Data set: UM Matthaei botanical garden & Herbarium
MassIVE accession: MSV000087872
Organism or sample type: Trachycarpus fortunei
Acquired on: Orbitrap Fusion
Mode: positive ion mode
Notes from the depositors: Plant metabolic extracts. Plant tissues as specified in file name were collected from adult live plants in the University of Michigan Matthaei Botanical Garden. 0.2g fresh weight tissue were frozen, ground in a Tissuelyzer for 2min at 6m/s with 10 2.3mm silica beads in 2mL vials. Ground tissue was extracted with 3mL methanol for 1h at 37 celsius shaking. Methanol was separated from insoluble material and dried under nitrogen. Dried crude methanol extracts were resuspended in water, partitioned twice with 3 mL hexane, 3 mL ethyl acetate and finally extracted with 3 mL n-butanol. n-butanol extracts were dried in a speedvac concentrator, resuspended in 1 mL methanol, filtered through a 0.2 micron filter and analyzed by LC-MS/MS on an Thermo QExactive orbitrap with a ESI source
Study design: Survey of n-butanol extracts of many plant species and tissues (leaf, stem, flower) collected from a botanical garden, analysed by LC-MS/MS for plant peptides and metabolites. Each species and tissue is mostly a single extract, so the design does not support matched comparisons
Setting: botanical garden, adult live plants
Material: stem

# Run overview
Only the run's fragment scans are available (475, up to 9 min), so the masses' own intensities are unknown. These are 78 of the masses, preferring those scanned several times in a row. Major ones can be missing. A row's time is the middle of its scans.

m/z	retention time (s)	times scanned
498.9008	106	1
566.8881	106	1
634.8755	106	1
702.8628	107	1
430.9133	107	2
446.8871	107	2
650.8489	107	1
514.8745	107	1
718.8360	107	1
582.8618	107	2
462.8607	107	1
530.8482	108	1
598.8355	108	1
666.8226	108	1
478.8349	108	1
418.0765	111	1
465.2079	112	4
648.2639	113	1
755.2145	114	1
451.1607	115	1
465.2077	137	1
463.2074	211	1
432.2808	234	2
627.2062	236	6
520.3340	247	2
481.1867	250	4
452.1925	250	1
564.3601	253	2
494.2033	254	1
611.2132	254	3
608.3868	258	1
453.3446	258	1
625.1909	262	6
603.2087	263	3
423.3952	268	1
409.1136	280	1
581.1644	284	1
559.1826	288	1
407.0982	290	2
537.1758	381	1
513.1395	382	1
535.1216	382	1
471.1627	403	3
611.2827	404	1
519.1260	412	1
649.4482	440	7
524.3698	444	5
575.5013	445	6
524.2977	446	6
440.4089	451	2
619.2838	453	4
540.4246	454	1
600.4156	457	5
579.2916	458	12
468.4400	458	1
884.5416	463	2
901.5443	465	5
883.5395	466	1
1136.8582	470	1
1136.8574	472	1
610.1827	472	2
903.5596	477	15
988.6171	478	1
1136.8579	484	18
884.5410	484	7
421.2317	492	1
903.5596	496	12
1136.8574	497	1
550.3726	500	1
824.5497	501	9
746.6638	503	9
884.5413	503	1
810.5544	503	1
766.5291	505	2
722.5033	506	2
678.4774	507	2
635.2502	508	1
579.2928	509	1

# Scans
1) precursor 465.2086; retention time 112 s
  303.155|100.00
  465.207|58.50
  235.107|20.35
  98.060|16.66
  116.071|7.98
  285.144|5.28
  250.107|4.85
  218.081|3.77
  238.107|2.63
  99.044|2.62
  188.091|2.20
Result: [M+H]+ of C19H32N2O11; a weak lead is COC1=C(NC(CCC(N)=O)COC2OC(CO)C(O)C(O)C2O)CC(O)(CO)CC1=O or something close to it.
Peaks:
- 465.207: C19H33N2O11+ (precursor)
- 303.155: C13H23N2O6+
- 285.144: C13H21N2O5+
- 250.107: C13H16NO4+
- 235.107: C12H15N2O3+
- 116.071: C5H10NO2+
- 98.060: C5H8NO+
Candidates for C19H32N2O11 [M+H]+, with the chance of each:
- COC1=C(NC(CCC(N)=O)COC2OC(CO)C(O)C(O)C2O)CC(O)(CO)CC1=O, p=38%
- COC1=C(NC(CCC(N)=O)COC2C(CO)OC(O)C(O)C2O)CC(O)(CO)CC1=O, p=18%
- COC1=C(NC(CO)CCC(N)=O)CC(CO)(OC2C(CO)OC(O)C(O)C2O)CC1=O, p=3%
- something else, p=41%

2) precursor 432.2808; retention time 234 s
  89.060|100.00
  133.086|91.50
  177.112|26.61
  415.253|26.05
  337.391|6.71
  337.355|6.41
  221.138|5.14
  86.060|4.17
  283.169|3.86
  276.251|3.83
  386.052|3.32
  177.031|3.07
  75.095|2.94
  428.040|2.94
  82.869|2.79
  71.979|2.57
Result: Likely Nonaethylene glycol, OCCOCCOCCOCCOCCOCCOCCOCCOCCO (C18H38O10, [M+NH4]+).
Peaks:
- 415.253: C18H39O10+
- 221.138: C10H21O5+ (*CCOCCOCCOCCOCCO)
- 177.112: C8H17O4+ (*CCOCCOCCOCCO)
- 133.086: C6H13O3+ (*CCOCCOCCO)
- 89.060: C4H9O2+ (*CCOCCO)
Candidates for C18H38O10 [M+NH4]+, with the chance of each:
- Nonaethylene glycol, OCCOCCOCCOCCOCCOCCOCCOCCOCCO, p=86%
- something else, p=14%

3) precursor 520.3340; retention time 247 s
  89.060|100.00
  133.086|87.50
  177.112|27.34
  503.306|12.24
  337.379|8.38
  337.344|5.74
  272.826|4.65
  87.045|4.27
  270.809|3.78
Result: [M+NH4]+ of undecaethylene glycol (C22H46O12); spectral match. OCCOCCOCCOCCOCCOCCOCCOCCOCCOCCOCCO. (Organic oxygen compounds / Organooxygen compounds).
Peaks:
- 503.306: C22H47O12+
- 177.112: C8H17O4+ (*CCOCCOCCOCCO)
- 133.086: C6H13O3+ (*CCOCCOCCO)
- 89.060: C4H9O2+ (*CCOCCO)
- 87.045: C4H7O2+

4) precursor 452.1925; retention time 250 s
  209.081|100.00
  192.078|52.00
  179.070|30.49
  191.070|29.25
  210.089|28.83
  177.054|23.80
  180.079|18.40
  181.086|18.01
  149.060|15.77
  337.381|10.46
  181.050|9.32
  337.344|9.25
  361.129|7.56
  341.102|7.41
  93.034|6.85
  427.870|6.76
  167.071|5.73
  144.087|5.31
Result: C22H30NO9+; most likely C22H26O9 as [M+NH4]+. No structure assigned.
Peaks:
- 361.129: C19H21O7+
- 341.102: C19H17O6+
- 210.089: C11H14O4+•
- 209.081: C11H13O4+
- 192.078: C11H12O3+•
- 191.070: C11H11O3+
- 181.086: C10H13O3+
- 181.050: C9H9O4+
- 180.079: C10H12O3+•
- 179.070: C10H11O3+
- 167.071: C9H11O3+
- 149.060: C9H9O2+
- 93.034: C6H5O+

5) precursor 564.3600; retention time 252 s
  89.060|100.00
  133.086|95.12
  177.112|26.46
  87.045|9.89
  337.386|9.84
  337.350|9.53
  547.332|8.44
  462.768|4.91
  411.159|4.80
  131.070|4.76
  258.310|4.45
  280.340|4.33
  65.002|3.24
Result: Formula C24H50O13, ion [M+NH4]+. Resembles dodecaethylene glycol (OCCOCCOCCOCCOCCOCCOCCOCCOCCOCCOCCOCCO) but not peak for peak; possibly an isomer.
Peaks:
- 547.332: C24H51O13+
- 177.112: C8H17O4+
- 133.086: C6H13O3+
- 131.070: C6H11O3+
- 89.060: C4H9O2+
- 87.045: C4H7O2+

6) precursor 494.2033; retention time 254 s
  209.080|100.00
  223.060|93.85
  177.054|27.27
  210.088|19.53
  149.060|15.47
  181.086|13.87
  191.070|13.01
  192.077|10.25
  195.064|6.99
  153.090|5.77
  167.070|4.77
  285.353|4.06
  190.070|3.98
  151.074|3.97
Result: C24H32NO10+; most likely C24H28O10 as [M+NH4]+. No structure assigned.
Peaks:
- 223.060: C11H11O5+
- 210.088: C11H14O4+•
- 209.080: C11H13O4+
- 195.064: C10H11O4+
- 191.070: C11H11O3+
- 181.086: C10H13O3+
- 167.070: C9H11O3+
- 153.090: C9H13O2+
- 149.060: C9H9O2+
Candidates for C24H28O10 [M+NH4]+, with the chance of each:
- COc1cc(C(=O)C(COC(C)=O)Oc2c(OC)cc(C)cc2OC)cc(OC)c1OC(C)=O, p=8%
- COc1cc(C(OC(C)=O)C(C)Oc2c(OC)cc(C=CC(=O)O)cc2OC)cc(OC)c1O (in silico), p=4%
- something else, p=88%

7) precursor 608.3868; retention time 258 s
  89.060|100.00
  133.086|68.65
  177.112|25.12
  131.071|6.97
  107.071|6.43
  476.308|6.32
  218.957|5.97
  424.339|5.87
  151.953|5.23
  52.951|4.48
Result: Best structure, with high confidence: HO-PEG13-OH, OCCOCCOCCOCCOCCOCCOCCOCCOCCOCCOCCOCCOCCO (C26H54O14, [M+NH4]+). Likely class: Organooxygen compounds.
Peaks:
- 177.112: C8H17O4+ (*CCOCCOCCOCCO)
- 133.086: C6H13O3+ (*CCOCCOCCO)
- 131.071: C6H11O3+
- 107.071: C4H11O3+ (*OCCOCCO)
- 89.060: C4H9O2+ (*CCOCCO)
Candidates for C26H54O14 [M+NH4]+, with the chance of each:
- HO-PEG13-OH, OCCOCCOCCOCCOCCOCCOCCOCCOCCOCCOCCOCCOCCO, p=95%
- something else, p=5%

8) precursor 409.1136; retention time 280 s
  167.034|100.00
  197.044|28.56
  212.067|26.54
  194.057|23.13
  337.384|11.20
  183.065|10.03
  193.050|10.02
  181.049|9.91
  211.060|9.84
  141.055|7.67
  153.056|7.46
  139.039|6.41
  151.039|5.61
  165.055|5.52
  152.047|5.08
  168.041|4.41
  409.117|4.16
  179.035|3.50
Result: C19H21O10+; most likely C19H20O10 as [M+H]+. No structure assigned. Likely class: Organooxygen compounds.
Peaks:
- 409.117: C19H21O10+ (precursor)
- 212.067: C10H12O5+•
- 211.060: C10H11O5+
- 197.044: C9H9O5+
- 194.057: C10H10O4+•
- 193.050: C10H9O4+
- 183.065: C9H11O4+
- 181.049: C9H9O4+
- 167.034: C8H7O4+
- 165.055: C9H9O3+
- 153.056: C8H9O3+
- 151.039: C8H7O3+
- 141.055: C7H9O3+
- 139.039: C7H7O3+
Candidates for C19H20O10 [M+H]+, with the chance of each:
- COc1cc(C(=O)C(CO)Oc2c(OC)cc(C(=O)O)cc2OC)cc(O)c1O (in silico), p=17%
- COc1cc(C(=O)C(CO)Oc2c(OC)cc(C(=O)O)cc2OC)c(O)cc1O (in silico), p=4%
- something else, p=79%

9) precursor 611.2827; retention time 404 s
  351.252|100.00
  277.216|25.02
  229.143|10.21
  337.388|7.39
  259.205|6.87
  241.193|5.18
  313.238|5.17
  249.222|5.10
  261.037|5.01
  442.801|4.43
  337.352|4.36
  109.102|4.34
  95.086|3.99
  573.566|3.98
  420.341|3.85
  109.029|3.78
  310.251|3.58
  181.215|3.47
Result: A weak lead: LPI 18:3;O, C27H47O13P, [M+H]+.
Peaks:
- 351.252: C21H35O4+
- 313.238: C18H33O4+
- 277.216: C18H29O2+
- 261.037: C6H14O9P+
- 259.205: C18H27O+
- 249.222: C17H29O+
- 229.143: C12H21O4+
- 109.102: C8H13+

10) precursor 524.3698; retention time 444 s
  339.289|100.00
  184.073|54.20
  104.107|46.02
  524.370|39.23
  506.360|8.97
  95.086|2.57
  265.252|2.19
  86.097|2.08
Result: Lipid: LPC 18:0 (C26H54NO7P, [M+H]+).
Peaks:
- 524.370: C26H55NO7P+ (precursor)
- 506.360: C26H53NO6P+
- 339.289: C21H39O3+
- 184.073: C5H15NO4P+
- 104.107: C5H14NO+

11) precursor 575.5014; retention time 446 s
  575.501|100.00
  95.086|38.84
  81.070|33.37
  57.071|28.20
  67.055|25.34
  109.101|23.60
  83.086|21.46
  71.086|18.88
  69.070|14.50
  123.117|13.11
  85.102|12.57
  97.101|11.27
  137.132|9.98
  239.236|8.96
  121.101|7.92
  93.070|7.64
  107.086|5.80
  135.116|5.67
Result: C37H67O4+; most likely C37H68O5 as [M+H-H2O]+. No structure assigned. Likely class: Glycerolipids.
Peaks:
- 575.501: C37H67O4+ (precursor)
- 137.132: C10H17+
- 123.117: C9H15+
- 121.101: C9H13+
- 109.101: C8H13+
- 107.086: C8H11+
- 97.101: C7H13+
- 95.086: C7H11+
- 93.070: C7H9+
- 85.102: C6H13+
- 83.086: C6H11+
- 81.070: C6H9+
- 71.086: C5H11+
- 69.070: C5H9+
- 67.055: C5H7+
- 57.071: C4H9+

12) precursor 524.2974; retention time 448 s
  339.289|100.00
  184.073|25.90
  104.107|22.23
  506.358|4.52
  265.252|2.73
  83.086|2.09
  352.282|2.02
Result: Lipid LPS 18:1 (C24H46NO9P, [M+H]+); chains and positions are not fixed.
Peaks:
- 339.289: C21H39O3+
- 184.073: C5H15NO4P+
- 104.107: C5H14NO+

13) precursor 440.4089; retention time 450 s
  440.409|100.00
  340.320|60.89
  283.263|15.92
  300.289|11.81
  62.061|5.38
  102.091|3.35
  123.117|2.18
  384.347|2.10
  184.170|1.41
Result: C27H54NO3+; most likely C27H53NO3 as [M+H]+. No structure assigned. Likely class: Fatty Acyls.
Peaks:
- 440.409: C27H54NO3+ (precursor)
- 340.320: C21H42NO2+
- 300.289: C18H38NO2+
- 283.263: C18H35O2+
- 102.091: C5H12NO+
- 62.061: C2H8NO+
Candidates for C27H53NO3 [M+H]+, with the chance of each:
- CCCCCCCCCCCCCCCC(=O)OCCN1C(C)(C)CC(O)CC1(C)C (in silico), p=20%
- something else, p=80%

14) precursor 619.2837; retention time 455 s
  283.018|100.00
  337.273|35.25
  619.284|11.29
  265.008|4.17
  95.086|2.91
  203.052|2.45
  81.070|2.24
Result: Lipid LPI 18:2 (C27H49O12P, [M+Na]+); chains and positions are not fixed.
Peaks:
- 619.284: C27H49NaO12P+ (precursor)
- 283.018: C6H13NaO9P+
- 265.008: C6H11NaO8P+

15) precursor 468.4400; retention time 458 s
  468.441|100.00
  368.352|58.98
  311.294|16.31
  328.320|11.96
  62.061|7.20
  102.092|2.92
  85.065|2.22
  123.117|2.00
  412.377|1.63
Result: Likely CCCCCCCCCCCCCCCCCC(=O)OCCN1C(C)(C)CC(O)CC1(C)C or a close isomer (C29H57NO3, [M+H]+). Likely class: Fatty Acyls.
Peaks:
- 468.441: C29H58NO3+ (precursor)
- 368.352: C23H46NO2+
- 328.320: C20H42NO2+
- 311.294: C20H39O2+
- 102.092: C5H12NO+
- 62.061: C2H8NO+

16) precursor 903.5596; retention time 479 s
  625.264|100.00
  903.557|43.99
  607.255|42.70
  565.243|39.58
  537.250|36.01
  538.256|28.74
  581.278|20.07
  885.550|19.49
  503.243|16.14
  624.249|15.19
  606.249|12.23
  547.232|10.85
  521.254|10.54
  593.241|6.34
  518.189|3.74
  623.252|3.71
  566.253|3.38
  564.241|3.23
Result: [M+H]+ of C55H74N4O7; a weak lead is C=Cc1c(C)c2cc3nc(c4c5nc(cc6[nH]c(cc1[nH]2)c(C)c6CC)C(C)=C5C(=O)OC4(O)C(=O)OC)C(CCC(=O)OCC=C(C)CCCC(C)CCCC(C)CCCC(C)C)C3C or something close to it. Likely class: Tetrapyrroles and derivatives.
Peaks:
- 903.557: C55H75N4O7+ (precursor)
- 885.550: C55H73N4O6+
- 625.264: C35H37N4O7+
- 607.255: C35H35N4O6+
- 606.249: C37H36NO7+
- 593.241: C34H33N4O6+
- 581.278: C34H37N4O5+
- 565.243: C33H33N4O5+
- 538.256: C29H36N3O7+
- 537.250: C32H33N4O4+

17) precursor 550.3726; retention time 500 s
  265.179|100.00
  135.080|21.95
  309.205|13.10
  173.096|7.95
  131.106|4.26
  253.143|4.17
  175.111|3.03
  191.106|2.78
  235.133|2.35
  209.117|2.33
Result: Tentatively CCCCOCCOCC(O)COc1ccc(C(C)(C)c2ccc(OCC(O)COCCCC)cc2)cc1 (C31H48O7, [M+NH4]+). Likely class: Benzene and substituted derivatives.
Peaks:
- 309.205: C18H29O4+
- 265.179: C16H25O3+
- 253.143: C14H21O4+
- 173.096: C12H13O+
- 135.080: C9H11O+
- 131.106: C7H15O2+
Candidates for C31H48O7 [M+NH4]+, with the chance of each:
- CCCCOCCOCC(O)COc1ccc(C(C)(C)c2ccc(OCC(O)COCCCC)cc2)cc1, p=65%
- CC(C)COCCOCC(O)COc1ccc(C(C)(C)c2ccc(OCC(O)COCC(C)C)cc2)cc1 (in silico), p=3%
- something else, p=32%

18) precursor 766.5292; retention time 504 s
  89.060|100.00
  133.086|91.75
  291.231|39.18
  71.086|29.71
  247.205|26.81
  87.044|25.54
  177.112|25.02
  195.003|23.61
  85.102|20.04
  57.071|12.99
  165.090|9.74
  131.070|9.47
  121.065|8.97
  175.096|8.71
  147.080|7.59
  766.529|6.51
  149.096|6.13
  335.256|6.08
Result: [M+NH4]+ of C39H72O13; a weak lead is CCCCCCCCCc1ccc(OCCOCCOCCOCCOCCOCCOCCOCCOCCOCCOCCOCCO)cc1 or something close to it.
Peaks:
- 766.529: C39H76NO13+ (precursor)
- 291.231: C19H31O2+
- 247.205: C17H27O+
- 177.112: C8H17O4+
- 175.096: C8H15O4+
- 165.090: C10H13O2+
- 149.096: C10H13O+
- 147.080: C10H11O+
- 133.086: C6H13O3+
- 131.070: C6H11O3+
- 121.065: C8H9O+
- 89.060: C4H9O2+
- 87.044: C4H7O2+
- 85.102: C6H13+
- 71.086: C5H11+
- 57.071: C4H9+
Candidates for C39H72O13 [M+NH4]+, with the chance of each:
- CCCCCCCCCc1ccc(OCCOCCOCCOCCOCCOCCOCCOCCOCCOCCOCCOCCO)cc1, p=33%
- CCCCCCC(C)(C)c1ccc(OCCOCCOCCOCCOCCOCCOCCOCCOCCOCCOCCOCCO)cc1, p=4%
- something else, p=63%

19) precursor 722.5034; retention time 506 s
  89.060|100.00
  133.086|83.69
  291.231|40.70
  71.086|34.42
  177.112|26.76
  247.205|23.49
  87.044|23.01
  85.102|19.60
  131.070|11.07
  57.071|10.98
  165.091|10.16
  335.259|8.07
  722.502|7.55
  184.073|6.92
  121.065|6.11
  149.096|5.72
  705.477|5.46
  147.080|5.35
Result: [M+NH4]+ of C37H68O12; a weak lead is CCCCCCCCCc1ccc(OCCOCCOCCOCCOCCOCCOCCOCCOCCOCCOCCO)cc1 or something close to it. Likely class: Phenol ethers.
Peaks:
- 722.502: C37H72NO12+ (precursor)
- 705.477: C37H69O12+
- 335.259: C21H35O3+
- 291.231: C19H31O2+
- 247.205: C17H27O+
- 177.112: C8H17O4+
- 165.091: C10H13O2+
- 149.096: C10H13O+
- 147.080: C10H11O+
- 133.086: C6H13O3+
- 131.070: C6H11O3+
- 121.065: C8H9O+
- 89.060: C4H9O2+
- 87.044: C4H7O2+
- 85.102: C6H13+
- 71.086: C5H11+
- 57.071: C4H9+
Candidates for C37H68O12 [M+NH4]+, with the chance of each:
- CCCCCCCCCc1ccc(OCCOCCOCCOCCOCCOCCOCCOCCOCCOCCOCCO)cc1, p=37%
- CCCCCCC(C)(C)c1ccc(OCCOCCOCCOCCOCCOCCOCCOCCOCCOCCOCCO)cc1, p=11%
- CCC(C)CCC(CC)c1ccc(OCCOCCOCCOCCOCCOCCOCCOCCOCCOCCOCCO)cc1, p=6%
- something else, p=46%

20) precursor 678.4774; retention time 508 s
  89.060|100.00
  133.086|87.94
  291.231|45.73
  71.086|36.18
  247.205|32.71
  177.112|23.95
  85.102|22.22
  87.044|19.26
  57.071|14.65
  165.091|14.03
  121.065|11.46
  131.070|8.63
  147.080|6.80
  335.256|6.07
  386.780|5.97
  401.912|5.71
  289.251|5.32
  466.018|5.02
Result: C35H68NO11+; most likely C35H64O11 as [M+NH4]+. No structure assigned.
Peaks:
- 291.231: C19H31O2+
- 289.251: C20H33O+
- 247.205: C17H27O+
- 177.112: C8H17O4+
- 165.091: C10H13O2+
- 147.080: C10H11O+
- 133.086: C6H13O3+
- 131.070: C6H11O3+
- 121.065: C8H9O+
- 89.060: C4H9O2+
- 87.044: C4H7O2+
- 85.102: C6H13+
- 71.086: C5H11+
- 57.071: C4H9+
Candidates for C35H64O11 [M+NH4]+, with the chance of each:
- CCCCCCCCCc1ccc(OCCOCCOCCOCCOCCOCCOCCOCCOCCOCCO)cc1, p=29%
- CCCCCCC(C)(C)c1ccc(OCCOCCOCCOCCOCCOCCOCCOCCOCCOCCO)cc1, p=14%
- CC(C)C(C)CC(C)(C)c1ccc(OCCOCCOCCOCCOCCOCCOCCOCCOCCOCCO)cc1, p=6%
- CC(C)CCCCCCc1ccc(OCCOCCOCCOCCOCCOCCOCCOCCOCCOCCO)cc1, p=3%
- something else, p=48%

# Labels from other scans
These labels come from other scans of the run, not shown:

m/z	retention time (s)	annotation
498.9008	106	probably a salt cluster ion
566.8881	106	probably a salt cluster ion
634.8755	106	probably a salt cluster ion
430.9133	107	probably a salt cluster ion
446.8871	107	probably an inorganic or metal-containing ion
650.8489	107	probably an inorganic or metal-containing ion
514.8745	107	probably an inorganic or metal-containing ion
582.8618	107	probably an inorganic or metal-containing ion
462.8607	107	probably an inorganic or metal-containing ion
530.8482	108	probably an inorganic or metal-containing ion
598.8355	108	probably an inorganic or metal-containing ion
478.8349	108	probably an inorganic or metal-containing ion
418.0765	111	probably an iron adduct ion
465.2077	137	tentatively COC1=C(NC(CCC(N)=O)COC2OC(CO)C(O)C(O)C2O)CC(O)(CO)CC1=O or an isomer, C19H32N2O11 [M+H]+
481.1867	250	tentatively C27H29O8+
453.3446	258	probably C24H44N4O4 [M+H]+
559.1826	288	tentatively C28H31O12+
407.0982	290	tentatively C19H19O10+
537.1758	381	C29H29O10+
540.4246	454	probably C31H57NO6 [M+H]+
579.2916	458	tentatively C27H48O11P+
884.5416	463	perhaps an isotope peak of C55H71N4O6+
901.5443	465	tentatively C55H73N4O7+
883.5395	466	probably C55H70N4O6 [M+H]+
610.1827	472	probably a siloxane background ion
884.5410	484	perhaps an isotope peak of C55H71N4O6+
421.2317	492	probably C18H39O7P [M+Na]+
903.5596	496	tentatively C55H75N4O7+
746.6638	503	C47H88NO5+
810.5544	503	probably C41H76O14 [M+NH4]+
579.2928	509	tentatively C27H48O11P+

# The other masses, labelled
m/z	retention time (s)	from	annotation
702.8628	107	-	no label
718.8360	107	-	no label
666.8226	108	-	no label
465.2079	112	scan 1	tentatively COC1=C(NC(CCC(N)=O)COC2OC(CO)C(O)C(O)C2O)CC(O)(CO)CC1=O or an isomer, C19H32N2O11 [M+H]+
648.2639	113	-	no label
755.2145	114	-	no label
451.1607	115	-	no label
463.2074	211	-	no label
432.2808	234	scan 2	likely Nonaethylene glycol, C18H38O10 [M+NH4]+, usually a lab contaminant
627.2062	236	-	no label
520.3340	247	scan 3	putatively undecaethylene glycol, C22H46O12 [M+NH4]+, usually a lab contaminant
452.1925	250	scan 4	probably C22H26O9 [M+NH4]+
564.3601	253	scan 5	tentatively dodecaethylene glycol or an isomer, C24H50O13 [M+NH4]+, usually a lab contaminant
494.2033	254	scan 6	probably C24H28O10 [M+NH4]+
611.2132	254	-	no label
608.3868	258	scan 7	HO-PEG13-OH, C26H54O14 [M+NH4]+, usually a lab contaminant
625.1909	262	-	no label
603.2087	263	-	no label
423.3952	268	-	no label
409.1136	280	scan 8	probably C19H20O10 [M+H]+
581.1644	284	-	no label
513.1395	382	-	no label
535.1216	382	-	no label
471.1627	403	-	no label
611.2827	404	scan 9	tentatively LPI 18:3;O, C27H47O13P [M+H]+
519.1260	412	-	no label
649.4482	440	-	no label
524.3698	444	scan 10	LPC 18:0, C26H54NO7P [M+H]+
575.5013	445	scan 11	probably C37H68O5 [M+H-H2O]+
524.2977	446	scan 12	LPS 18:1, C24H46NO9P [M+H]+
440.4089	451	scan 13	probably C27H53NO3 [M+H]+
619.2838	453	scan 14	LPI 18:2, C27H49O12P [M+Na]+
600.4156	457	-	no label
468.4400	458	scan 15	likely CCCCCCCCCCCCCCCCCC(=O)OCCN1C(C)(C)CC(O)CC1(C)C or an isomer, C29H57NO3 [M+H]+, usually a lab contaminant
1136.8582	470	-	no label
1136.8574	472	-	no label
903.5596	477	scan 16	tentatively C=Cc1c(C)c2cc3nc(c4c5nc(cc6[nH]c(cc1[nH]2)c(C)c6CC)C(C)=C5C(=O)OC4(O)C(=O)OC)C(CCC(=O)OCC=C(C)CCCC(C)CCCC(C)CCCC(C)C)C3C or an isomer, C55H74N4O7 [M+H]+
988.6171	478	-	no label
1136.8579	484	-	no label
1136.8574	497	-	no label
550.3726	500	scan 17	tentatively CCCCOCCOCC(O)COc1ccc(C(C)(C)c2ccc(OCC(O)COCCCC)cc2)cc1, C31H48O7 [M+NH4]+, usually a lab contaminant
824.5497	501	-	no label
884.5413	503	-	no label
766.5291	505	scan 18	tentatively CCCCCCCCCc1ccc(OCCOCCOCCOCCOCCOCCOCCOCCOCCOCCOCCOCCO)cc1 or an isomer, C39H72O13 [M+NH4]+, usually a lab contaminant
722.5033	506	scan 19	tentatively CCCCCCCCCc1ccc(OCCOCCOCCOCCOCCOCCOCCOCCOCCOCCOCCO)cc1 or an isomer, C37H68O12 [M+NH4]+, usually a lab contaminant
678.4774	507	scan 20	probably C35H64O11 [M+NH4]+
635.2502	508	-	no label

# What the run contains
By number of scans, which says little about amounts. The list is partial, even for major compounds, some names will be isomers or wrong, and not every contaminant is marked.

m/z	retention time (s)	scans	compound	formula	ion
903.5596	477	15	tentatively C=Cc1c(C)c2cc3nc(c4c5nc(cc6[nH]c(cc1[nH]2)c(C)c6CC)C(C)=C5C(=O)OC4(O)C(=O)OC)C(CCC(=O)OCC=C(C)CCCC(C)CCCC(C)CCCC(C)C)C3C or an isomer	C55H74N4O7	[M+H]+
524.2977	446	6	LPS 18:1	C24H46NO9P	[M+H]+
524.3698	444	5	LPC 18:0	C26H54NO7P	[M+H]+
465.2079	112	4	tentatively COC1=C(NC(CCC(N)=O)COC2OC(CO)C(O)C(O)C2O)CC(O)(CO)CC1=O or an isomer	C19H32N2O11	[M+H]+
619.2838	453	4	LPI 18:2	C27H49O12P	[M+Na]+
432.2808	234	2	likely Nonaethylene glycol, usually a lab contaminant	C18H38O10	[M+NH4]+
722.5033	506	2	tentatively CCCCCCCCCc1ccc(OCCOCCOCCOCCOCCOCCOCCOCCOCCOCCOCCO)cc1 or an isomer, usually a lab contaminant	C37H68O12	[M+NH4]+
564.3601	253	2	tentatively dodecaethylene glycol or an isomer, usually a lab contaminant	C24H50O13	[M+NH4]+
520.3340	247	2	putatively undecaethylene glycol, usually a lab contaminant	C22H46O12	[M+NH4]+
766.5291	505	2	tentatively CCCCCCCCCc1ccc(OCCOCCOCCOCCOCCOCCOCCOCCOCCOCCOCCOCCO)cc1 or an isomer, usually a lab contaminant	C39H72O13	[M+NH4]+
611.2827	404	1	tentatively LPI 18:3;O	C27H47O13P	[M+H]+
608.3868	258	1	HO-PEG13-OH, usually a lab contaminant	C26H54O14	[M+NH4]+
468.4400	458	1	likely CCCCCCCCCCCCCCCCCC(=O)OCCN1C(C)(C)CC(O)CC1(C)C or an isomer, usually a lab contaminant	C29H57NO3	[M+H]+
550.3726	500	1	tentatively CCCCOCCOCC(O)COc1ccc(C(C)(C)c2ccc(OCC(O)COCCCC)cc2)cc1, usually a lab contaminant	C31H48O7	[M+NH4]+